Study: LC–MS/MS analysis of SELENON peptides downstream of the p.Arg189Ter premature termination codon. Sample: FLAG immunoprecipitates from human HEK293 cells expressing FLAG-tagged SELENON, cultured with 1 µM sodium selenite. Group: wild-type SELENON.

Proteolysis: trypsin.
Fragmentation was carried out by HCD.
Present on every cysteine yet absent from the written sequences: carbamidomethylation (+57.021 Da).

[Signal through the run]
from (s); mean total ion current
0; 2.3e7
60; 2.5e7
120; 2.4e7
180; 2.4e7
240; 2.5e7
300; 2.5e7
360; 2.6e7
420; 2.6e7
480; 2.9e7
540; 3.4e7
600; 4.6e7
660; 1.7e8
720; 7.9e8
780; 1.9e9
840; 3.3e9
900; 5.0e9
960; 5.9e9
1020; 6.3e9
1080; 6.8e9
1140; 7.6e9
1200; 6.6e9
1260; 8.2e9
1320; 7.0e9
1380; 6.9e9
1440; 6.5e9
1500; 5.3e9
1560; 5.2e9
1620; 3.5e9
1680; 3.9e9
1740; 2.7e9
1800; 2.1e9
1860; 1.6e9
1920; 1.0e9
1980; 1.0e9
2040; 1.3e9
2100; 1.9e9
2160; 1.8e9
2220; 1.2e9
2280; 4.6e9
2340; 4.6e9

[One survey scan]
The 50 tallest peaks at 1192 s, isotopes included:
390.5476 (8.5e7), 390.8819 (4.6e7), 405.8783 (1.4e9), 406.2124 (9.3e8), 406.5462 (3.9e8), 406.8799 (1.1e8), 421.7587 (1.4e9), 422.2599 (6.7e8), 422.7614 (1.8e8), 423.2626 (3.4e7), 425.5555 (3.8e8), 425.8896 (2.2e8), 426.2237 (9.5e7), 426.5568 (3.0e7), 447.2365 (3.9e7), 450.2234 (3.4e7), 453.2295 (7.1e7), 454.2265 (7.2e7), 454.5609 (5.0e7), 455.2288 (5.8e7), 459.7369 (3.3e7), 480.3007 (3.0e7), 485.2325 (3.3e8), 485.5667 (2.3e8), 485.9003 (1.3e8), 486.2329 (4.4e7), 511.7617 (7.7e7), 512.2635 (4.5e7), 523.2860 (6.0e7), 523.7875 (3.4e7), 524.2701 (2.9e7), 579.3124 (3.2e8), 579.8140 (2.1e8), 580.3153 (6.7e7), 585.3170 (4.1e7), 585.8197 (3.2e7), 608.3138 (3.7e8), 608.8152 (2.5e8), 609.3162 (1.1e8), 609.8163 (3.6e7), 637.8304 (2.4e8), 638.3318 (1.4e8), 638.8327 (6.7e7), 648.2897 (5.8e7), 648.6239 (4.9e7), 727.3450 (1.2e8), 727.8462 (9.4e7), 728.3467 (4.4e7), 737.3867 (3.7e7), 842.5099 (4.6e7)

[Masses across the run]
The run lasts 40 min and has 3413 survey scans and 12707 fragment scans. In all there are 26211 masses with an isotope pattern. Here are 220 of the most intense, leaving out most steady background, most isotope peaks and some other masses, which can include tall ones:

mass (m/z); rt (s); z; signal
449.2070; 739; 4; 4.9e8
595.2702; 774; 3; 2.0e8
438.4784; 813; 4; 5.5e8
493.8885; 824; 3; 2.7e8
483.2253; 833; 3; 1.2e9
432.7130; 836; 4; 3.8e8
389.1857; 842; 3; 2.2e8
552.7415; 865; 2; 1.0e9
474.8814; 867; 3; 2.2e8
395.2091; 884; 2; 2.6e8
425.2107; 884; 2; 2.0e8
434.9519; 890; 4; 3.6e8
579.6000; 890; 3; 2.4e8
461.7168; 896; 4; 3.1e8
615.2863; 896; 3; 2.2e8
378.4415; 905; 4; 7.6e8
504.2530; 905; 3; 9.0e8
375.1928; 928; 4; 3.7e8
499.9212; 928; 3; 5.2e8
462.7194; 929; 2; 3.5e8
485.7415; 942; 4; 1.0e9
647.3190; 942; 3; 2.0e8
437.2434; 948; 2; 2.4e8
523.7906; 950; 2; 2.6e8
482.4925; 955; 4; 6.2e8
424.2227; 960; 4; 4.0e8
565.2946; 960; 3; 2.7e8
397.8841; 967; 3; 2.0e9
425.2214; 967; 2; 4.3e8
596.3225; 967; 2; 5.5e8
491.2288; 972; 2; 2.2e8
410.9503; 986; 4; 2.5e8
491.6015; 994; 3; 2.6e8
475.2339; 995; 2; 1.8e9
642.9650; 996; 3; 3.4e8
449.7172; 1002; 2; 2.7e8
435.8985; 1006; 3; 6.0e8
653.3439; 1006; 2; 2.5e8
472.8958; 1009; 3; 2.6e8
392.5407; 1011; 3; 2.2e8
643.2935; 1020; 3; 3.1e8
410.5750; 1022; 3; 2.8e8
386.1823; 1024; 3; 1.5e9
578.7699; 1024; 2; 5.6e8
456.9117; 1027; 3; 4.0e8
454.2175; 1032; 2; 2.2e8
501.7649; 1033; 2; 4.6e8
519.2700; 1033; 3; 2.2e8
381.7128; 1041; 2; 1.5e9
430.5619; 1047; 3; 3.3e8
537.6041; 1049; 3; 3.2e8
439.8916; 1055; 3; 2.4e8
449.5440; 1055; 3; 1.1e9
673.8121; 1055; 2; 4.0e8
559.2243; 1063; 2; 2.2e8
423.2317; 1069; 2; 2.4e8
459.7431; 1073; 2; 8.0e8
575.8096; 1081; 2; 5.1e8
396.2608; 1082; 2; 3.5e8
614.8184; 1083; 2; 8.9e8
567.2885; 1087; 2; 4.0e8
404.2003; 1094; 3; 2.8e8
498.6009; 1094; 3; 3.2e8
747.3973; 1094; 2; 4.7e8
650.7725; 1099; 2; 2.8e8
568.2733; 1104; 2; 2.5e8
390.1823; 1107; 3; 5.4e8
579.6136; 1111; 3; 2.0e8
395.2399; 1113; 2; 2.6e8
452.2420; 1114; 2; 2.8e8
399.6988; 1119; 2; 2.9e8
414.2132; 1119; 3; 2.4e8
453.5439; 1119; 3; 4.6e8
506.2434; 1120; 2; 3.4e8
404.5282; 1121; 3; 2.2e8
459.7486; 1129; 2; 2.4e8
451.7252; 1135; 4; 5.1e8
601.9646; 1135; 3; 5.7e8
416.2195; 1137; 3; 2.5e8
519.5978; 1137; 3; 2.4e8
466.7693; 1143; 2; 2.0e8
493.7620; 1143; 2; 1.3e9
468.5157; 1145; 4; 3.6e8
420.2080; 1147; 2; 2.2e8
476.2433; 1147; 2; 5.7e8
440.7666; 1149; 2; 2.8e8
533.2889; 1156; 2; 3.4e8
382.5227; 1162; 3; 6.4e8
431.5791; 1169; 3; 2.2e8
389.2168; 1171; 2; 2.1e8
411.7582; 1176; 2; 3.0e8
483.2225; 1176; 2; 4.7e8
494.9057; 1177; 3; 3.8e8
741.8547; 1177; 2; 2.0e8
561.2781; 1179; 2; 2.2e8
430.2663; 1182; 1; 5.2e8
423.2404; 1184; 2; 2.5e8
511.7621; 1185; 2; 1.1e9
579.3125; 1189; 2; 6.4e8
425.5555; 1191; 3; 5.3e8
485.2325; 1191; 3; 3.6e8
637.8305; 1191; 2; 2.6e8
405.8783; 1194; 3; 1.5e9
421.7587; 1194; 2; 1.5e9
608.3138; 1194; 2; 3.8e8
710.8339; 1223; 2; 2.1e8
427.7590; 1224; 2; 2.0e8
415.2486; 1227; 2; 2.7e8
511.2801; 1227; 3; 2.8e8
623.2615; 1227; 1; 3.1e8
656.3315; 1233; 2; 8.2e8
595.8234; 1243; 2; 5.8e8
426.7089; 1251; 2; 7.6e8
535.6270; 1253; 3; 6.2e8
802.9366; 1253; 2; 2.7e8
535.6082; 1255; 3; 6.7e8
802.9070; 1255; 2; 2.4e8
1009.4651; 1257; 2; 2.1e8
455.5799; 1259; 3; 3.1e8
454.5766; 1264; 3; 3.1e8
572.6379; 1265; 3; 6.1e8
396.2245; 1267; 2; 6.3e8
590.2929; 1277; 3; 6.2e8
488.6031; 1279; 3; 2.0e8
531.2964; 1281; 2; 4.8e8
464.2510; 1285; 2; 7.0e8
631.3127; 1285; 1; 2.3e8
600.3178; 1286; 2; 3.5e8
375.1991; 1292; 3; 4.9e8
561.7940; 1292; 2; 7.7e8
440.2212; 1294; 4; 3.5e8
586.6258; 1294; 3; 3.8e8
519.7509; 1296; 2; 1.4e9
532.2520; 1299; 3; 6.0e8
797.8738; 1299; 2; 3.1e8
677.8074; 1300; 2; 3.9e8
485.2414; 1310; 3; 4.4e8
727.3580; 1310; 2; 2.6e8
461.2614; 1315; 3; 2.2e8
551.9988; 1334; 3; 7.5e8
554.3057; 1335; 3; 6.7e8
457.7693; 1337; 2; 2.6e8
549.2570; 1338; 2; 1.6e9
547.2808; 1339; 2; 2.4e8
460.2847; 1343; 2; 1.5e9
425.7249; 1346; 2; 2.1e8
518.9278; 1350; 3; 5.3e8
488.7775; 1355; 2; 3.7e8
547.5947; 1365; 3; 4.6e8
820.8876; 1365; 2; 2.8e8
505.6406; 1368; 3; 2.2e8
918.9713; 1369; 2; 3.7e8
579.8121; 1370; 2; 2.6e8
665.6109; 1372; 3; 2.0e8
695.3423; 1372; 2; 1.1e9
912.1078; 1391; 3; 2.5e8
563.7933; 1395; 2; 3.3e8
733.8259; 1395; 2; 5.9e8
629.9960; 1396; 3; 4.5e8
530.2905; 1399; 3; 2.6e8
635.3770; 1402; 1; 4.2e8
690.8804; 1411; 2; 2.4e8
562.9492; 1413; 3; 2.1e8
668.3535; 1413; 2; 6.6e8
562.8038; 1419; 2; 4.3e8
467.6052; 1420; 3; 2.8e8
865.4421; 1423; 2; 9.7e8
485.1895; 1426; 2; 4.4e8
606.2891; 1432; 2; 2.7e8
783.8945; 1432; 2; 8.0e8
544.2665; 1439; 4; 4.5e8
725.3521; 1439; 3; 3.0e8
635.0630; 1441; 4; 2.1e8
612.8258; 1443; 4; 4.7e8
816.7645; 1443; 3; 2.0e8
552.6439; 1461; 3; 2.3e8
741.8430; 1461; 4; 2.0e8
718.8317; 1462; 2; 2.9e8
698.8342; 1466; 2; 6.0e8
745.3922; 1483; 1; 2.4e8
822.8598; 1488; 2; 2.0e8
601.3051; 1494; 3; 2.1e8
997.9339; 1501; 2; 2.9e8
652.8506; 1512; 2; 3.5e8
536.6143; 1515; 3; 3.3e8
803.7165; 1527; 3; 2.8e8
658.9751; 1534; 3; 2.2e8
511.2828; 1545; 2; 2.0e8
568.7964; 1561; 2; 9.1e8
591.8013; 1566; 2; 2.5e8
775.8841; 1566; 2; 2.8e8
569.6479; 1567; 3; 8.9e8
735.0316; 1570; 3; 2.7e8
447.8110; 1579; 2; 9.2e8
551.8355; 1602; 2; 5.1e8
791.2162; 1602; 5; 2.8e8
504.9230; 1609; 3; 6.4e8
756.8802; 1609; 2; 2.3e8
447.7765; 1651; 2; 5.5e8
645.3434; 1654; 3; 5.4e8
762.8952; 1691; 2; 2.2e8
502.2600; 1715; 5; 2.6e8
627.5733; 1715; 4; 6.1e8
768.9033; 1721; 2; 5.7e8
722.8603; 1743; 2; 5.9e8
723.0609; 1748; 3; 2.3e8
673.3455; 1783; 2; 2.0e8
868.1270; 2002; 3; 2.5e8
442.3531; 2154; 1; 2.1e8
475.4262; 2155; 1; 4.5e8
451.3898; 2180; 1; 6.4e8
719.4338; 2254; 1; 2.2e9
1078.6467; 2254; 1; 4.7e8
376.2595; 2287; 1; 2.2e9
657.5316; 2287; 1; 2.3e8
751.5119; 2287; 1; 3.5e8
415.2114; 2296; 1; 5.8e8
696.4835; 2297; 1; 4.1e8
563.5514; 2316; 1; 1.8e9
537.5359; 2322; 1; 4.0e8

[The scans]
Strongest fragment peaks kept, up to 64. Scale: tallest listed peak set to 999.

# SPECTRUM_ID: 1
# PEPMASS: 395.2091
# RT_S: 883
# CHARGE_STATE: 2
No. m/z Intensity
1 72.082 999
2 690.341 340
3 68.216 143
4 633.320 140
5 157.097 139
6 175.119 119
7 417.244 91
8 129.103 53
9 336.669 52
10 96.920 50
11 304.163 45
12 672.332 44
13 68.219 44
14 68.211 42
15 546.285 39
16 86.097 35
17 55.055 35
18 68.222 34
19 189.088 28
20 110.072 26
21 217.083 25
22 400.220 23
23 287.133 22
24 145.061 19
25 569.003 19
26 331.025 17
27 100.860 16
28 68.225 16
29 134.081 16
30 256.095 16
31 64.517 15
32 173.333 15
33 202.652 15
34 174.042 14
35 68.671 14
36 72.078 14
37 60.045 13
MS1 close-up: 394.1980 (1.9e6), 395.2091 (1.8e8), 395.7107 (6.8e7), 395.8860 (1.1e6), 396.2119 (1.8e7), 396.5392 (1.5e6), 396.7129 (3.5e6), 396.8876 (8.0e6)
Assigned peaks: 60.045: Imm-S; 72.082: Imm-V; 86.097: Imm-L/I; 129.103: a2; 145.061: internal-GS; 157.097: b2; 175.119: y1; 189.088: internal-SE-CO; 217.083: internal-SE; 287.133: y2-NH3; 304.163: y2; 336.669: y6-H2O^2+; 400.220: y3-NH3; 417.244: y3; 546.285: y4; 633.320: y5; 672.332: y6-H2O; 690.341: y6
First choice: VGSEIER (secure)

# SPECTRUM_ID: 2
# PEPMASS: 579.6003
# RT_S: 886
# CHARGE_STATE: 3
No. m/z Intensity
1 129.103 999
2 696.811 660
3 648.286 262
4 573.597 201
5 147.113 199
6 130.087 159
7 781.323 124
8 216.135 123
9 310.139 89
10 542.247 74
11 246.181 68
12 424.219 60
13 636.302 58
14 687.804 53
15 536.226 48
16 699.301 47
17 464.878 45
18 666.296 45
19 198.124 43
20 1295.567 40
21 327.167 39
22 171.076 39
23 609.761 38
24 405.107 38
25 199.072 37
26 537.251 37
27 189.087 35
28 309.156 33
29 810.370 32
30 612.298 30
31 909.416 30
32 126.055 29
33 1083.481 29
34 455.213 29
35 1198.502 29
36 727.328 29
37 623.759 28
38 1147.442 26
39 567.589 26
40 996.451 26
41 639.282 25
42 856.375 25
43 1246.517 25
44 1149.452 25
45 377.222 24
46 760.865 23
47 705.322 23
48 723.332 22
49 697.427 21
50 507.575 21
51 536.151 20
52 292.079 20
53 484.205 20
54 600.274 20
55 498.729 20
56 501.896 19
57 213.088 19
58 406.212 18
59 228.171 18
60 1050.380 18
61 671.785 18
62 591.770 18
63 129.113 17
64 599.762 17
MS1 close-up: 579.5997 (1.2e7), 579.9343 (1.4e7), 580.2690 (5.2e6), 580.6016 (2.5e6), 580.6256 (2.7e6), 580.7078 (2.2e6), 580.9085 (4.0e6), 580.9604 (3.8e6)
Assigned peaks: 129.103: y1-H2O; 130.087: y1-NH3; 147.113: y1; 189.087: a2; 198.124: internal-SK-H2O; 199.072: b2-H2O; 213.088: internal-PD; 216.135: internal-SK; 228.171: y2-H2O; 246.181: y2; 292.079: internal-CM; 310.139: internal-PPD; 327.167: b3-H2O; 377.222: y3; 405.107: internal-DEC; 424.219: b4-H2O; 455.213: y7^2+; 464.878: y12^3+; 484.205: internal-PPDSS; 498.729: y8^2+; 507.575: y13^3+; 536.151: internal-DECM; 537.251: y4; 542.247: y9^2+; 573.597: parent-H2O^3+; 591.770: b11-H2O^2+; 599.762: y10^2+; 612.298: internal-PPDSSK; 636.302: b6-H2O; 639.282: y11-H2O^2+; 648.286: y11^2+; 666.296: y5; 671.785: b12-H2O^2+; 687.804: y12-H2O^2+; 696.811: y12^2+; 723.332: b7-H2O; 760.865: y13^2+; 781.323: y6; 810.370: b8-H2O; 909.416: y7; 996.451: y8; 1083.481: y9; 1198.502: y10; 1295.567: y11
First choice: ESKPPDSSKDECMVK (secure)

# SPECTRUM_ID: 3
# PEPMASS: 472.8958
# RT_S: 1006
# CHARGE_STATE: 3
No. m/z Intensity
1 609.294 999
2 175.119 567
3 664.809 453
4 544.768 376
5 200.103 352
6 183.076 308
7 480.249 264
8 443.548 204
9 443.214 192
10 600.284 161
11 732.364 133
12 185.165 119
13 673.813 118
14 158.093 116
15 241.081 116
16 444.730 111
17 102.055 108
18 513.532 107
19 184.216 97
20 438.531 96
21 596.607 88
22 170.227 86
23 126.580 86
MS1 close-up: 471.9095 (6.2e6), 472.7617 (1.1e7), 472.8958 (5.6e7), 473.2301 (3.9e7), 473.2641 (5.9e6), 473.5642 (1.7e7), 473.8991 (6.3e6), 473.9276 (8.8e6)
Assigned peaks: 102.055: Imm-E; 158.093: y1-NH3; 175.119: y1; 183.076: b2-NH3; 200.103: b2; 444.730: y7^2+; 480.249: y8^2+; 544.768: y9^2+; 600.284: y10-H2O^2+; 609.294: y10^2+; 664.809: y11-NH3^2+
First choice: AQEEAERLEADR (probable)

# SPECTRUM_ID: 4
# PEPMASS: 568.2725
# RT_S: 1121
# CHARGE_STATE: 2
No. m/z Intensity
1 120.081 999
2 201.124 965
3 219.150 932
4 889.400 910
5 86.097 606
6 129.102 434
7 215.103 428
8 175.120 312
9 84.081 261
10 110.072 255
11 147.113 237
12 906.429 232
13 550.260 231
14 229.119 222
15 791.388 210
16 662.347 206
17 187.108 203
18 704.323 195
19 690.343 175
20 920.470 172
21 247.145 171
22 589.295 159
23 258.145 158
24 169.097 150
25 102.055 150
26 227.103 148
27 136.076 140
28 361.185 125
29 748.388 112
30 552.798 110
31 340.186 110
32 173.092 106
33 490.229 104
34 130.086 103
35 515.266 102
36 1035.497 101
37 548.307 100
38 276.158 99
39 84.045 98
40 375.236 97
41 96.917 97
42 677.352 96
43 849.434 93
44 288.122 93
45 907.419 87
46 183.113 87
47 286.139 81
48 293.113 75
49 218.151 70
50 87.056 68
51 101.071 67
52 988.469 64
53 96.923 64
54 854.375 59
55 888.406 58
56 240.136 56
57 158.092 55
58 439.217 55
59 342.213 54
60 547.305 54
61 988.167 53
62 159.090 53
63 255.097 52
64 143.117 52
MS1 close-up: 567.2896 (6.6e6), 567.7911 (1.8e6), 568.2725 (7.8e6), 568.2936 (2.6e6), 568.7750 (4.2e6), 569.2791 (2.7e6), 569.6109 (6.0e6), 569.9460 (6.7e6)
Assigned peaks: 84.045: Imm-E-H2O; 101.071: Imm-Q; 102.055: Imm-E; 120.081: Imm-F; 158.092: y1-NH3; 175.120: y1; 219.150: a2; 247.145: b2; 286.139: internal-VEG; 361.185: y3; 490.229: y4; 589.295: y5; 704.323: y6; 889.400: y8; 988.469: y9
First choice: FVGQDVEGER (secure)

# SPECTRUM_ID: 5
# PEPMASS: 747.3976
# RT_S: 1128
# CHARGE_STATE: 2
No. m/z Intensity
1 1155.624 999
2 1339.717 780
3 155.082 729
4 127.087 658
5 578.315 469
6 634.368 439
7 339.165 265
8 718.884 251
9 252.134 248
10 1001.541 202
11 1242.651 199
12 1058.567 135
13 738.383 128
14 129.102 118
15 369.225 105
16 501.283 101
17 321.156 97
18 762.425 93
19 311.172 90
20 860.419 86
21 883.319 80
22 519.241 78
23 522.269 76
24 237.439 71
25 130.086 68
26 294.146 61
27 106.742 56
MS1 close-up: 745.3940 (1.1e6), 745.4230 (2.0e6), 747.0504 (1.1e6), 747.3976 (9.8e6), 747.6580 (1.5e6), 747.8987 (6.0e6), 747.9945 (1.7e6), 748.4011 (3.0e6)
Assigned peaks: 127.087: a2; 155.082: b2; 252.134: b3; 311.172: a4; 321.156: b4-H2O; 339.165: b4; 369.225: y3; 501.283: y10^2+; 522.269: internal-PGPAAQ; 578.315: y12^2+; 634.368: y6; 718.884: y15^2+; 738.383: parent-H2O^2+; 762.425: y7; 860.419: b10; 1001.541: y10; 1058.567: y11; 1155.624: y12; 1242.651: y13; 1339.717: y14
First choice: GPPSPGPAAQPPAPPR (secure)

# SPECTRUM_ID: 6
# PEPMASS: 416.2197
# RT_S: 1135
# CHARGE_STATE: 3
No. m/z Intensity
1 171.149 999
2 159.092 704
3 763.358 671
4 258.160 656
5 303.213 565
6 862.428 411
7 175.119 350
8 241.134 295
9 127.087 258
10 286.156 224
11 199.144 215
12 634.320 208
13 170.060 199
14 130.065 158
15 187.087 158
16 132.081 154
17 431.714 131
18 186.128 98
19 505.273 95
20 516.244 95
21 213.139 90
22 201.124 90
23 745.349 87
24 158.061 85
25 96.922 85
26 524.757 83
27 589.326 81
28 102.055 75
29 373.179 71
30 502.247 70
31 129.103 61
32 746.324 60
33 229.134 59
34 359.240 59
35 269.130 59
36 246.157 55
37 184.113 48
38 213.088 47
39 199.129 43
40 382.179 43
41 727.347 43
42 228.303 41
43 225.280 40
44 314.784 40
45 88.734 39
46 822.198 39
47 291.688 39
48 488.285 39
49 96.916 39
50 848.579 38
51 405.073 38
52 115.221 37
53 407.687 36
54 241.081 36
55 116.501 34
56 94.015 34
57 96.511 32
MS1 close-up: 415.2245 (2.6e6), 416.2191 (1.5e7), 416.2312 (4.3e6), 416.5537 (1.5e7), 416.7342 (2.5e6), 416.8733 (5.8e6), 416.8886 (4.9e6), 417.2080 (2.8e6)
Assigned peaks: 102.055: Imm-E; 159.092: Imm-W; 171.149: a2; 175.119: y1; 199.144: b2; 258.160: internal-VW-CO; 286.156: internal-VW; 303.213: y2; 373.179: y6-H2O^2+; 382.179: y6^2+; 431.714: y7^2+; 505.273: y4; 516.244: y8-NH3^2+; 524.757: y8^2+; 634.320: y5; 745.349: y6-H2O; 746.324: y6-NH3; 763.358: y6; 862.428: y7
First choice: VVWVEESDKR (secure)

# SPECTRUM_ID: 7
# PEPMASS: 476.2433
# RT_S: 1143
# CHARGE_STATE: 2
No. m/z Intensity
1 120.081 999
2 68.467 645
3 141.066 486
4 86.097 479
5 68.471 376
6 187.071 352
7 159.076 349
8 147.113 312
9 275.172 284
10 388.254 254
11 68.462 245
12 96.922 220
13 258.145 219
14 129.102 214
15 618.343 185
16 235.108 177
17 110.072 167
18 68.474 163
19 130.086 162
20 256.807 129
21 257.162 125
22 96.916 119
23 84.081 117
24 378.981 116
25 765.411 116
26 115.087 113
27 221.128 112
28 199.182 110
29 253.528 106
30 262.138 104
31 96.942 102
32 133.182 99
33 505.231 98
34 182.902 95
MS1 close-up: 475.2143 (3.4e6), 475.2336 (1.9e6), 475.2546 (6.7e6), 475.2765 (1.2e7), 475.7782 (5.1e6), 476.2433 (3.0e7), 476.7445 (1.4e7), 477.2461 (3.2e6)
Assigned peaks: 84.081: Imm-K-NH3; 86.097: Imm-L/I; 120.081: Imm-F; 129.102: y1-H2O; 130.086: y1-NH3; 147.113: y1; 159.076: a2; 187.071: b2; 388.254: y3; 618.343: y5; 765.411: y6
First choice: EGFETQLK (favoured); or EGFETLQK (outside chance)
The order of two neighbouring residues is in doubt.

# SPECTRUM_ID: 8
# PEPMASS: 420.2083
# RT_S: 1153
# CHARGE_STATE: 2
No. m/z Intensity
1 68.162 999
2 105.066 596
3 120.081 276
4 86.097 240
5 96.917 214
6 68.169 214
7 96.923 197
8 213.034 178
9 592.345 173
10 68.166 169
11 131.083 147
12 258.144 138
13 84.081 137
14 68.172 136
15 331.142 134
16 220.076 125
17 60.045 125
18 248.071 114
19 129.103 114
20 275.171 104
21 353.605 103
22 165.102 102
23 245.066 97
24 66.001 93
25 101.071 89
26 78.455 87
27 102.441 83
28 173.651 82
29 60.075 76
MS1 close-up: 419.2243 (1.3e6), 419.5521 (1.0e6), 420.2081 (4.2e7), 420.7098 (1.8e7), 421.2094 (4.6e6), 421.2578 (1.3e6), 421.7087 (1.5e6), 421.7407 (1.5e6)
Assigned peaks: 60.045: a1; 84.081: Imm-K-NH3; 86.097: Imm-L/I; 101.071: Imm-Q; 120.081: Imm-F; 129.103: y1-H2O; 220.076: a2; 248.071: b2; 258.144: y2-NH3; 275.171: y2; 331.142: internal-CGL; 592.345: y5
First choice: SCGLFQK (favoured)

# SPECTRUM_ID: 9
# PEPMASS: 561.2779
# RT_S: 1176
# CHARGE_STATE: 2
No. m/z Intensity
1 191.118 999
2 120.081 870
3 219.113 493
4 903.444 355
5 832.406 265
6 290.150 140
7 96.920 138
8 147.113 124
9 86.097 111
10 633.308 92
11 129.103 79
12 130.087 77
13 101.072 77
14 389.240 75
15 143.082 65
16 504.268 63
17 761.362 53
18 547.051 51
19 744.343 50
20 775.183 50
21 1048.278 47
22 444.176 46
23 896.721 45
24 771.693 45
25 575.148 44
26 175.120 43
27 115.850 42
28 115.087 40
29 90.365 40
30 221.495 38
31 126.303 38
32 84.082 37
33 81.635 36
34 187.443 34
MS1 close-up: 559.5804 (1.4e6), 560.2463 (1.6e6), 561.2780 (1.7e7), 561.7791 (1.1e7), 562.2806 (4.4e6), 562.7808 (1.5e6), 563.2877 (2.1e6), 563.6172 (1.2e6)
Assigned peaks: 84.082: Imm-K-NH3; 86.097: Imm-L/I; 101.072: Imm-Q; 115.087: internal-AA-CO; 120.081: Imm-F; 129.103: y1-H2O; 130.087: y1-NH3; 143.082: internal-AA; 147.113: y1; 191.118: a2; 219.113: b2; 290.150: b3; 389.240: y3; 444.176: internal-AQED; 504.268: y4; 633.308: y5; 744.343: y6-NH3; 761.362: y6; 832.406: y7; 903.444: y8
First choice: AFAAQEDLEK (secure)

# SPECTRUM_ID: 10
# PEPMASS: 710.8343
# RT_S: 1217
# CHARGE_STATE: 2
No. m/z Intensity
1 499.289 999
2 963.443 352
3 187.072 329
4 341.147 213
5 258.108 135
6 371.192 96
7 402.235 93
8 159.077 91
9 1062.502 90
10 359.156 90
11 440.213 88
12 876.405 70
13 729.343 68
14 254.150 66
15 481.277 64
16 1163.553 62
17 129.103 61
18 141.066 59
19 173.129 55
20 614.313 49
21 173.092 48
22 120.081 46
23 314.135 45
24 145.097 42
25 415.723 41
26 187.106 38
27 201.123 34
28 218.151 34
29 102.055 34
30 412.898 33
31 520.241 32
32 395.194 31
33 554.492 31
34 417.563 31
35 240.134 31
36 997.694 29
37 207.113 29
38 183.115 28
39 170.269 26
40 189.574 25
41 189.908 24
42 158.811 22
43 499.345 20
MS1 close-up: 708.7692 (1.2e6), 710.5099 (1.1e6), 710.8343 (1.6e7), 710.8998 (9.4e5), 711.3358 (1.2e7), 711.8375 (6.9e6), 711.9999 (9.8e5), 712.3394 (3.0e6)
Assigned peaks: 102.055: Imm-E; 120.081: Imm-F; 129.103: y1-H2O; 145.097: internal-AT-CO; 159.077: a2; 173.092: internal-AT; 187.072: b2; 187.106: internal-VS; 201.123: y2-NH3; 218.151: y2; 258.108: b3; 341.147: b4-H2O; 359.156: b4; 402.235: y4; 440.213: b5-H2O; 481.277: y5-H2O; 499.289: y5; 614.313: y6; 729.343: y7; 876.405: y8; 963.443: y9; 1062.502: y10; 1163.553: y11
First choice: GEATVSFDDPPSAK (secure)

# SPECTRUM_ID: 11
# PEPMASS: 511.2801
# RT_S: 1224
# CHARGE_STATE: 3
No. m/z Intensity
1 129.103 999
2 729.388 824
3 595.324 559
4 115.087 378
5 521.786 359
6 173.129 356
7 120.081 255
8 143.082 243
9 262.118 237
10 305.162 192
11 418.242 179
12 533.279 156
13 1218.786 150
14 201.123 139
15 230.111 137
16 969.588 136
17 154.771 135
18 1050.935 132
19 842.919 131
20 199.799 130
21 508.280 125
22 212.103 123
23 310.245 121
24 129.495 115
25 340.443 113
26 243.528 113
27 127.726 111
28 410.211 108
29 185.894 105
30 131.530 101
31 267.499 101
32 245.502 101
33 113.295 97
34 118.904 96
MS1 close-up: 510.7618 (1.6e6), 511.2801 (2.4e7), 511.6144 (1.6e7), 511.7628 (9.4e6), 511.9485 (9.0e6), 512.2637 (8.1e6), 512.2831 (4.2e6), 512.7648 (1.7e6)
Assigned peaks: 115.087: a2; 120.081: Imm-F; 143.082: b2; 173.129: internal-SI-CO; 201.123: internal-SI; 212.103: b3-H2O; 230.111: b3; 262.118: internal-FGG; 418.242: y4; 521.786: y11^2+; 595.324: y12^2+; 729.388: y7
First choice: AASIFGGAKPVDTAAR (probable)

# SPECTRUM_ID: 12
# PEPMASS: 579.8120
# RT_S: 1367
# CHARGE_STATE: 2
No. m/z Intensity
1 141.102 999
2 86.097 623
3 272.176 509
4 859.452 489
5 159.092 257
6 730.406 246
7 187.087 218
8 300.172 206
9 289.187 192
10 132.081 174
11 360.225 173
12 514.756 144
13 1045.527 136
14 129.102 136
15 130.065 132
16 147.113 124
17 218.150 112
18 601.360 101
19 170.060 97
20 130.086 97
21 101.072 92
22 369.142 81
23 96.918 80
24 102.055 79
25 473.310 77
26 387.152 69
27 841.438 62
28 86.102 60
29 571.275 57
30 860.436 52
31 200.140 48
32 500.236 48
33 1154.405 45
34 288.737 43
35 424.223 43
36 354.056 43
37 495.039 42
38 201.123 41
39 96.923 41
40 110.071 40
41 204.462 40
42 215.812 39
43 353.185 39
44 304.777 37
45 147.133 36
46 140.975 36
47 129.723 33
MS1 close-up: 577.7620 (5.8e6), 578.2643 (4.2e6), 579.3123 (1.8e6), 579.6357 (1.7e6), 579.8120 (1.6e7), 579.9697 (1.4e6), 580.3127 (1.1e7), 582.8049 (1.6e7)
Assigned peaks: 86.097: Imm-L/I; 101.072: Imm-Q; 102.055: Imm-E; 129.102: y1-H2O; 130.086: y1-NH3; 147.113: y1; 159.092: Imm-W; 200.140: y2-H2O; 201.123: y2-NH3; 218.150: y2; 272.176: a2; 289.187: y3; 300.172: b2; 360.225: y4; 369.142: internal-EEQ-H2O; 387.152: internal-EEQ; 473.310: y5; 500.236: internal-EEQL; 514.756: y9-NH3^2+; 601.360: y6; 730.406: y7; 841.438: y8-H2O; 859.452: y8; 1045.527: y9
First choice: LWEEQLAAAK (secure)

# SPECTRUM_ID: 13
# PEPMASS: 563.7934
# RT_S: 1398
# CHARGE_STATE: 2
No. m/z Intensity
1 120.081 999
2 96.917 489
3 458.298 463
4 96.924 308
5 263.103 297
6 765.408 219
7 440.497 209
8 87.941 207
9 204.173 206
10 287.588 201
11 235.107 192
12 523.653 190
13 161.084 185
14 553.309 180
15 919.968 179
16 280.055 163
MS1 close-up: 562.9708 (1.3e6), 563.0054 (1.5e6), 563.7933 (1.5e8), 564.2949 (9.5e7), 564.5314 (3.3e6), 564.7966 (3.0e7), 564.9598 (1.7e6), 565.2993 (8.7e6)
Assigned peaks: 120.081: Imm-F; 235.107: a2; 263.103: b2; 458.298: y4; 765.408: y7
First choice: FDVSGYPTIK (uncertain); or FDVSGYPTLK (uncertain)
I/L variants: identical fragment masses.

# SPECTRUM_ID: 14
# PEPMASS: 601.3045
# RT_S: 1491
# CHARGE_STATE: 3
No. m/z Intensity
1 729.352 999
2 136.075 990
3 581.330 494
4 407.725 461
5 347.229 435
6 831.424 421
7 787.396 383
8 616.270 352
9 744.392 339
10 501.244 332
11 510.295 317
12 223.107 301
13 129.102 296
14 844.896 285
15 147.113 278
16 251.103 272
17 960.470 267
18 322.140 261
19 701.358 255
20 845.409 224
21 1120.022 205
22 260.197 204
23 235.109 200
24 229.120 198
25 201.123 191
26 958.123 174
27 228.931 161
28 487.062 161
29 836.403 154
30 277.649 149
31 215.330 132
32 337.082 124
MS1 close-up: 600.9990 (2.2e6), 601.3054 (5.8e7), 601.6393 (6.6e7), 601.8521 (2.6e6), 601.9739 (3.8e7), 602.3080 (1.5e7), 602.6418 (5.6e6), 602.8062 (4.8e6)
Assigned peaks: 129.102: y1-H2O; 136.075: Imm-Y; 147.113: y1; 201.123: a2; 223.107: internal-SY-CO; 229.120: b2; 235.109: internal-YA; 251.103: internal-SY; 260.197: y2; 322.140: internal-SYA; 347.229: y3; 501.244: internal-TRNE; 510.295: y4; 581.330: y5; 701.358: a6; 729.352: b6; 744.392: y6; 787.396: y13^2+; 831.424: y7; 836.403: y14-NH3^2+; 960.470: y8
First choice: IDTRNELESYAYSLK (secure)

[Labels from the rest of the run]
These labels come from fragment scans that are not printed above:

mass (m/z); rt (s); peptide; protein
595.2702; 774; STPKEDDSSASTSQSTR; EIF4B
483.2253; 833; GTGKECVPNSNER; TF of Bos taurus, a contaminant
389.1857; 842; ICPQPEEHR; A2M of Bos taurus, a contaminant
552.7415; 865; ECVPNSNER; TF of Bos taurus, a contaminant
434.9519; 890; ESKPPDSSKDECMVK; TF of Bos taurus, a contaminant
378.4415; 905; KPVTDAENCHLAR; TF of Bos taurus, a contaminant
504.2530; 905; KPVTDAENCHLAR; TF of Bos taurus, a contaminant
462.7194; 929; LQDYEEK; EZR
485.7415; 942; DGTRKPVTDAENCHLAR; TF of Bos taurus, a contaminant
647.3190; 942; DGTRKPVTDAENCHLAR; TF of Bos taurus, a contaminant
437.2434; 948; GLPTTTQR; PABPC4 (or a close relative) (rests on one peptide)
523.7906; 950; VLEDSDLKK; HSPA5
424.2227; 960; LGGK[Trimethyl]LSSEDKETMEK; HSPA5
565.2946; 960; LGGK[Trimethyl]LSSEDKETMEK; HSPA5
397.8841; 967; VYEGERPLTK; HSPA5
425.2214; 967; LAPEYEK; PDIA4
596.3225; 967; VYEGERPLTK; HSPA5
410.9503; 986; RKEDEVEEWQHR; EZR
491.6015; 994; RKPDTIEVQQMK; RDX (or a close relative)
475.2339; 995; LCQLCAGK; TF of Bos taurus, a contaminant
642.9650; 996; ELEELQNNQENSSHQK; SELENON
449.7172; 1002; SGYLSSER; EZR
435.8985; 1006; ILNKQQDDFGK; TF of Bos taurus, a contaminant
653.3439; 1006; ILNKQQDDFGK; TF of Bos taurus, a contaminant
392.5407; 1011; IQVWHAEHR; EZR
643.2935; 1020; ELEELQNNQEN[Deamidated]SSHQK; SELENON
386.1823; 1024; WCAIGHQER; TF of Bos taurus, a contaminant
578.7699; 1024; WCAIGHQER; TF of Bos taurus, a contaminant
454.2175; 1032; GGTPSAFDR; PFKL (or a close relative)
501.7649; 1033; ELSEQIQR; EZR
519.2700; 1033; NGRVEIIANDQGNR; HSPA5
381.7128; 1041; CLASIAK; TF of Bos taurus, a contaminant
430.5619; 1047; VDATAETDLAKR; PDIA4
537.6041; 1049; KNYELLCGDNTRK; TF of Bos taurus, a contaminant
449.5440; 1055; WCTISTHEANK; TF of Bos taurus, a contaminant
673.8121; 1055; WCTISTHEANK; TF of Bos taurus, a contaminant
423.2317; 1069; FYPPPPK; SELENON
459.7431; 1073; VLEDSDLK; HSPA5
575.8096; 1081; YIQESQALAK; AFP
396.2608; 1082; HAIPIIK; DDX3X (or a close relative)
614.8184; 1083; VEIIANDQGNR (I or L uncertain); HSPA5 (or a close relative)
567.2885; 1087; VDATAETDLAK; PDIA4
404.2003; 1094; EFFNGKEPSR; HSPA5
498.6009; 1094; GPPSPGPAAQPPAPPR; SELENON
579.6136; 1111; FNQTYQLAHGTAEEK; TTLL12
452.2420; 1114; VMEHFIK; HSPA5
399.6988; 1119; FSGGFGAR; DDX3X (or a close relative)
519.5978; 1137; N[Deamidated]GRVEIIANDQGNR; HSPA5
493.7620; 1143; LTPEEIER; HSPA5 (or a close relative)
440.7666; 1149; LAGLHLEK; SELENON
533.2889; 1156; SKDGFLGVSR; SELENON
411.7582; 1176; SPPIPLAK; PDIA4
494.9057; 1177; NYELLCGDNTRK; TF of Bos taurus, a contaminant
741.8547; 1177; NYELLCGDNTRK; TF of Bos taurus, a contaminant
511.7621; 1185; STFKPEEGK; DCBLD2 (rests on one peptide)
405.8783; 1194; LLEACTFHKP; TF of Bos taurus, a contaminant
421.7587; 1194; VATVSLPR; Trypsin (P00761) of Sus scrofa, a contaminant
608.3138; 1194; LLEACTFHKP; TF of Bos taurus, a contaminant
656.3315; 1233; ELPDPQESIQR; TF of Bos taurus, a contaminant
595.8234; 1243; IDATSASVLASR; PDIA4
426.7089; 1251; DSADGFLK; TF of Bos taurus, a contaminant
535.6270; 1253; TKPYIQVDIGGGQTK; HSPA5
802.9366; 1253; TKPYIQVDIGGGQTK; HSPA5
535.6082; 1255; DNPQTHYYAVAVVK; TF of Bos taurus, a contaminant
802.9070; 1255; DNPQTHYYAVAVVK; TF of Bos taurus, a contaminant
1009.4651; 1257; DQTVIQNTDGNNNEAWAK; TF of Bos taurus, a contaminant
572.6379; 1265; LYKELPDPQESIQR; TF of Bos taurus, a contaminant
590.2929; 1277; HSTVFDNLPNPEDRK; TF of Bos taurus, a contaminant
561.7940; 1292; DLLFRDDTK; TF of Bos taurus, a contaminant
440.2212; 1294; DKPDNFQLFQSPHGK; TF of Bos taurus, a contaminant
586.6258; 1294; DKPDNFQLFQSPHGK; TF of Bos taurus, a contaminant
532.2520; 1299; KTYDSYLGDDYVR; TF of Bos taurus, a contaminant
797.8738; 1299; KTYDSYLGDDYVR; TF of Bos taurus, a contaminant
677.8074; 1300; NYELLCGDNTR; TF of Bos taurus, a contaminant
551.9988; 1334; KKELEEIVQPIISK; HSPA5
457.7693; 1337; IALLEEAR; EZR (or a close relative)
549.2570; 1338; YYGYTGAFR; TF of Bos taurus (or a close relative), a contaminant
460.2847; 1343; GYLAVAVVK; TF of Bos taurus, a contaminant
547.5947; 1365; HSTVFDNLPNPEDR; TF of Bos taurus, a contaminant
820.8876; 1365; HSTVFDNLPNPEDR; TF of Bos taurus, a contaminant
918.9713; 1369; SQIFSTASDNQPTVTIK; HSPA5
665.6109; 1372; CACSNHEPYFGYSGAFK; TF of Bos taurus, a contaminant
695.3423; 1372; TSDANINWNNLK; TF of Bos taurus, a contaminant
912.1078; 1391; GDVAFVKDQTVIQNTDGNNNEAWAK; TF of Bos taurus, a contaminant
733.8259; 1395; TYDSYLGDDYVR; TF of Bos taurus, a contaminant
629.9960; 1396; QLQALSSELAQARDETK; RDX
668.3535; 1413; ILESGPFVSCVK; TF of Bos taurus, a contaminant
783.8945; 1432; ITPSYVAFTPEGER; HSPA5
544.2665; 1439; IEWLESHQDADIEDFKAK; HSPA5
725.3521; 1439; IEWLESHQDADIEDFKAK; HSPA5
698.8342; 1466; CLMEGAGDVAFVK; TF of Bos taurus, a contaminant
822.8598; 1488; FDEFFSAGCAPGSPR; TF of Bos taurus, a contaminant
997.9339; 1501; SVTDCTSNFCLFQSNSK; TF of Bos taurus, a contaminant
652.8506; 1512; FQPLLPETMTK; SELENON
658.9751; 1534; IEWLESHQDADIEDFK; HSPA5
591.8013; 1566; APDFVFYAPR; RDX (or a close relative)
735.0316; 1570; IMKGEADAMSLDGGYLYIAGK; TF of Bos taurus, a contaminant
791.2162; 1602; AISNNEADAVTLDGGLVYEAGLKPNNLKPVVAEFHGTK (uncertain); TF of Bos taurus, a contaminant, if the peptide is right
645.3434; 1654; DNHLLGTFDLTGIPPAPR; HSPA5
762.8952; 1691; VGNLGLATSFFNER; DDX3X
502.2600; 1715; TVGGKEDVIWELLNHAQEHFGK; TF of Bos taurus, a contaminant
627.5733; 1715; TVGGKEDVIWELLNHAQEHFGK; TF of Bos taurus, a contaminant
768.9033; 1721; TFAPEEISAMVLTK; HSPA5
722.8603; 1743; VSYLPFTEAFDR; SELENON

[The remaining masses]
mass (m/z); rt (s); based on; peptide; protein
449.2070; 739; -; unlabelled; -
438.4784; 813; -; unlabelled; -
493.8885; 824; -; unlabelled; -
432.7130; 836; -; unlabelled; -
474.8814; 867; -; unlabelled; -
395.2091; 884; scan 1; VGSEIER; HNRNPM
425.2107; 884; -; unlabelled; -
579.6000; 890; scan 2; ESKPPDSSKDECMVK; TF of Bos taurus, a contaminant
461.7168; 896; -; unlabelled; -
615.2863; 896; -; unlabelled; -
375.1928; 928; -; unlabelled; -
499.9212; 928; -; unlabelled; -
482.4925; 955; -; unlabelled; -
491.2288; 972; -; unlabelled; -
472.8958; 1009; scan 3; AQEEAERLEADR; EZR
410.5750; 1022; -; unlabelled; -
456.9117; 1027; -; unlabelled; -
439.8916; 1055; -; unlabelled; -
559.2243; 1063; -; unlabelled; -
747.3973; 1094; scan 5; GPPSPGPAAQPPAPPR; SELENON
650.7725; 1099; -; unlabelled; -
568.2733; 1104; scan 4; FVGQDVEGER; CTPS1
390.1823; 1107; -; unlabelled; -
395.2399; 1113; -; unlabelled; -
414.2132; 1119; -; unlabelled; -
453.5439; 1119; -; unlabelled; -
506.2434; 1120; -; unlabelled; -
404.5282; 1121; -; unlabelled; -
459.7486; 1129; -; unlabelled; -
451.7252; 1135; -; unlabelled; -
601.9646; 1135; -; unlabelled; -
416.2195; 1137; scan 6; VVWVEESDKR; DDX3X
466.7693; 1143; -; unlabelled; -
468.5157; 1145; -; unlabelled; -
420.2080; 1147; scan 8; SCGLFQK (uncertain); AFP, if the peptide is right
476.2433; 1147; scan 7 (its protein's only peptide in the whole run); EGFETQLK (uncertain); ZNF699, if the peptide is right (rests on one peptide)
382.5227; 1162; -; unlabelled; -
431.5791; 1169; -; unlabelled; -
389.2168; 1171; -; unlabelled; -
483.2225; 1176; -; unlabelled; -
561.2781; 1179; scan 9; AFAAQEDLEK; RDX
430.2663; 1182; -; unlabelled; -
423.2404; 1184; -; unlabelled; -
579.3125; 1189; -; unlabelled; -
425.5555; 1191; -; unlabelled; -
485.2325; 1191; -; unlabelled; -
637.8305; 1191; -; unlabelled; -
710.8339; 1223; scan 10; GEATVSFDDPPSAK; TAF15 (or a close relative)
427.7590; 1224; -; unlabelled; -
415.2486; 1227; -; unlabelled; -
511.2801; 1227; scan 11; AASIFGGAKPVDTAAR; EIF4B
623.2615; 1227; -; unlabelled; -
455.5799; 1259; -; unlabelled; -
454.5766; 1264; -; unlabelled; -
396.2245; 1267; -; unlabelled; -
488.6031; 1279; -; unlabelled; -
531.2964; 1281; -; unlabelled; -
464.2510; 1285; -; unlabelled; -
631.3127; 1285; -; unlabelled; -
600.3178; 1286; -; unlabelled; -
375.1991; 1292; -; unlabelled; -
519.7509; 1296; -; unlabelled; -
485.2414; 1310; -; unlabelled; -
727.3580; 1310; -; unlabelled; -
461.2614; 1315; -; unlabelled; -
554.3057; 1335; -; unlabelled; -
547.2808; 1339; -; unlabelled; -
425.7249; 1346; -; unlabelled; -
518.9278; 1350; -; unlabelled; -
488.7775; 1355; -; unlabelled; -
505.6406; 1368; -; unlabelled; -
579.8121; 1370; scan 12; LWEEQLAAAK; PRKCSH
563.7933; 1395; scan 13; FDVSGYPTIK (I or L uncertain); PDIA4
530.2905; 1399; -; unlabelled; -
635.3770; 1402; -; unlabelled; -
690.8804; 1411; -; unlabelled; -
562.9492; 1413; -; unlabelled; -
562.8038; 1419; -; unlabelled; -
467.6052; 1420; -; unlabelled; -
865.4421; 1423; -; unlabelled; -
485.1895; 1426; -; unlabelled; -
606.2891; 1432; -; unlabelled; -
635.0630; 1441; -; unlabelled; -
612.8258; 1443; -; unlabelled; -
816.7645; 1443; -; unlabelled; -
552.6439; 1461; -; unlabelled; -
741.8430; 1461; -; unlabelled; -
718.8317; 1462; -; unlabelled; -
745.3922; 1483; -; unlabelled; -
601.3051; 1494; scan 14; IDTRNELESYAYSLK; HSPA5
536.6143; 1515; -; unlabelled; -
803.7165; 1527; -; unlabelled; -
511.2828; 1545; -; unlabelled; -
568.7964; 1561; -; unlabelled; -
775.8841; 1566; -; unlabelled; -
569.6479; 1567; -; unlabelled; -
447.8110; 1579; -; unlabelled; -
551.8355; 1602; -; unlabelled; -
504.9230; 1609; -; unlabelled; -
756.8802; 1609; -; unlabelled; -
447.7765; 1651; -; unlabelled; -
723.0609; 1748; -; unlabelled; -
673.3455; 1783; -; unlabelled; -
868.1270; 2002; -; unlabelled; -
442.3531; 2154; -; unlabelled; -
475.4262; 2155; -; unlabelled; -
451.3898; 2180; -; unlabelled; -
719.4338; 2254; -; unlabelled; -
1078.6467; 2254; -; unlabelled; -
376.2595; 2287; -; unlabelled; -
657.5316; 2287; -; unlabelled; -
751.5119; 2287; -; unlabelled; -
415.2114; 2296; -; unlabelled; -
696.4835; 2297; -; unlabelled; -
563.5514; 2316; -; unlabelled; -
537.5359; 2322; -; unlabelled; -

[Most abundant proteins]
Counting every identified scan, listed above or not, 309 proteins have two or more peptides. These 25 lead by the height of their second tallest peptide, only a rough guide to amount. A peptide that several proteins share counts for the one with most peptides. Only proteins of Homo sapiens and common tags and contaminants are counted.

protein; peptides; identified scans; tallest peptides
Endoplasmic reticulum chaperone BiP (HSPA5, P11021); 47; 254; 2.0e9 1.8e9 1.6e9
Serotransferrin (TF, Q29443, Bos taurus), a common contaminant; 72; 321; 1.8e9 1.6e9 1.5e9
Protein disulfide-isomerase A4 (PDIA4, P13667); 55; 112; 7.4e8 5.8e8 4.3e8
Selenoprotein N (SELENON, Q9NZV5); 18; 61; 5.9e8 4.7e8 3.5e8
Radixin (RDX, P35241); 43; 97; 5.7e8 4.5e8 2.6e8
Alpha-fetoprotein (AFP, P02771); 6; 11; 5.1e8 4.3e8 2.2e8
ATP-dependent RNA helicase DDX3X (DDX3X, O00571); 36; 73; 3.8e8 3.5e8 2.9e8
Ezrin (EZR, P15311); 28; 59; 4.6e8 3.5e8 2.7e8
Eukaryotic translation initiation factor 4B (EIF4B, P23588); 32; 68; 2.8e8 2.0e8 1.5e8
Heterogeneous nuclear ribonucleoprotein M (HNRNPM, P52272); 35; 52; 2.6e8 1.8e8 1.3e8
Moesin (MSN, P26038); 30; 50; 2.0e8 1.8e8 1.7e8
Polyadenylate-binding protein 4 (PABPC4, Q13310); 20; 28; 1.8e8 1.8e8 1.3e8
Protein phosphatase 1G (PPM1G, O15355); 23; 47; 1.9e8 1.7e8 1.6e8
Probable ATP-dependent RNA helicase DDX17 (DDX17, Q92841); 29; 53; 2.0e8 1.6e8 1.6e8
Tubulin--tyrosine ligase-like protein 12 (TTLL12, Q14166); 29; 52; 2.0e8 1.6e8 1.6e8
ATP-dependent 6-phosphofructokinase, liver type (PFKL, P17858); 29; 50; 2.2e8 1.6e8 1.2e8
Albumin (ALB, P02769, Bos taurus), a common contaminant; 33; 47; 1.7e8 1.6e8 1.3e8
Glycine--tRNA ligase (GARS1, P41250); 33; 55; 1.5e8 1.5e8 1.5e8
CTP synthase 1 (CTPS1, P17812); 24; 43; 2.5e8 1.5e8 1.4e8
Dipeptidyl peptidase 3 (DPP3, Q9NY33); 28; 37; 1.9e8 1.5e8 1.1e8
Vesicle-fusing ATPase (NSF, P46459); 26; 40; 1.5e8 1.3e8 9.5e7
Cytoplasmic dynein 1 intermediate chain 2 (DYNC1I2, Q13409); 23; 35; 1.8e8 1.3e8 1.1e8
Acylamino-acid-releasing enzyme (APEH, P13798); 18; 24; 1.8e8 1.3e8 1.1e8
Glucosidase 2 subunit beta (PRKCSH, P14314); 17; 26; 2.6e8 1.2e8 8.0e7
Thimet oligopeptidase (THOP1, P52888); 28; 43; 1.6e8 1.1e8 1.0e8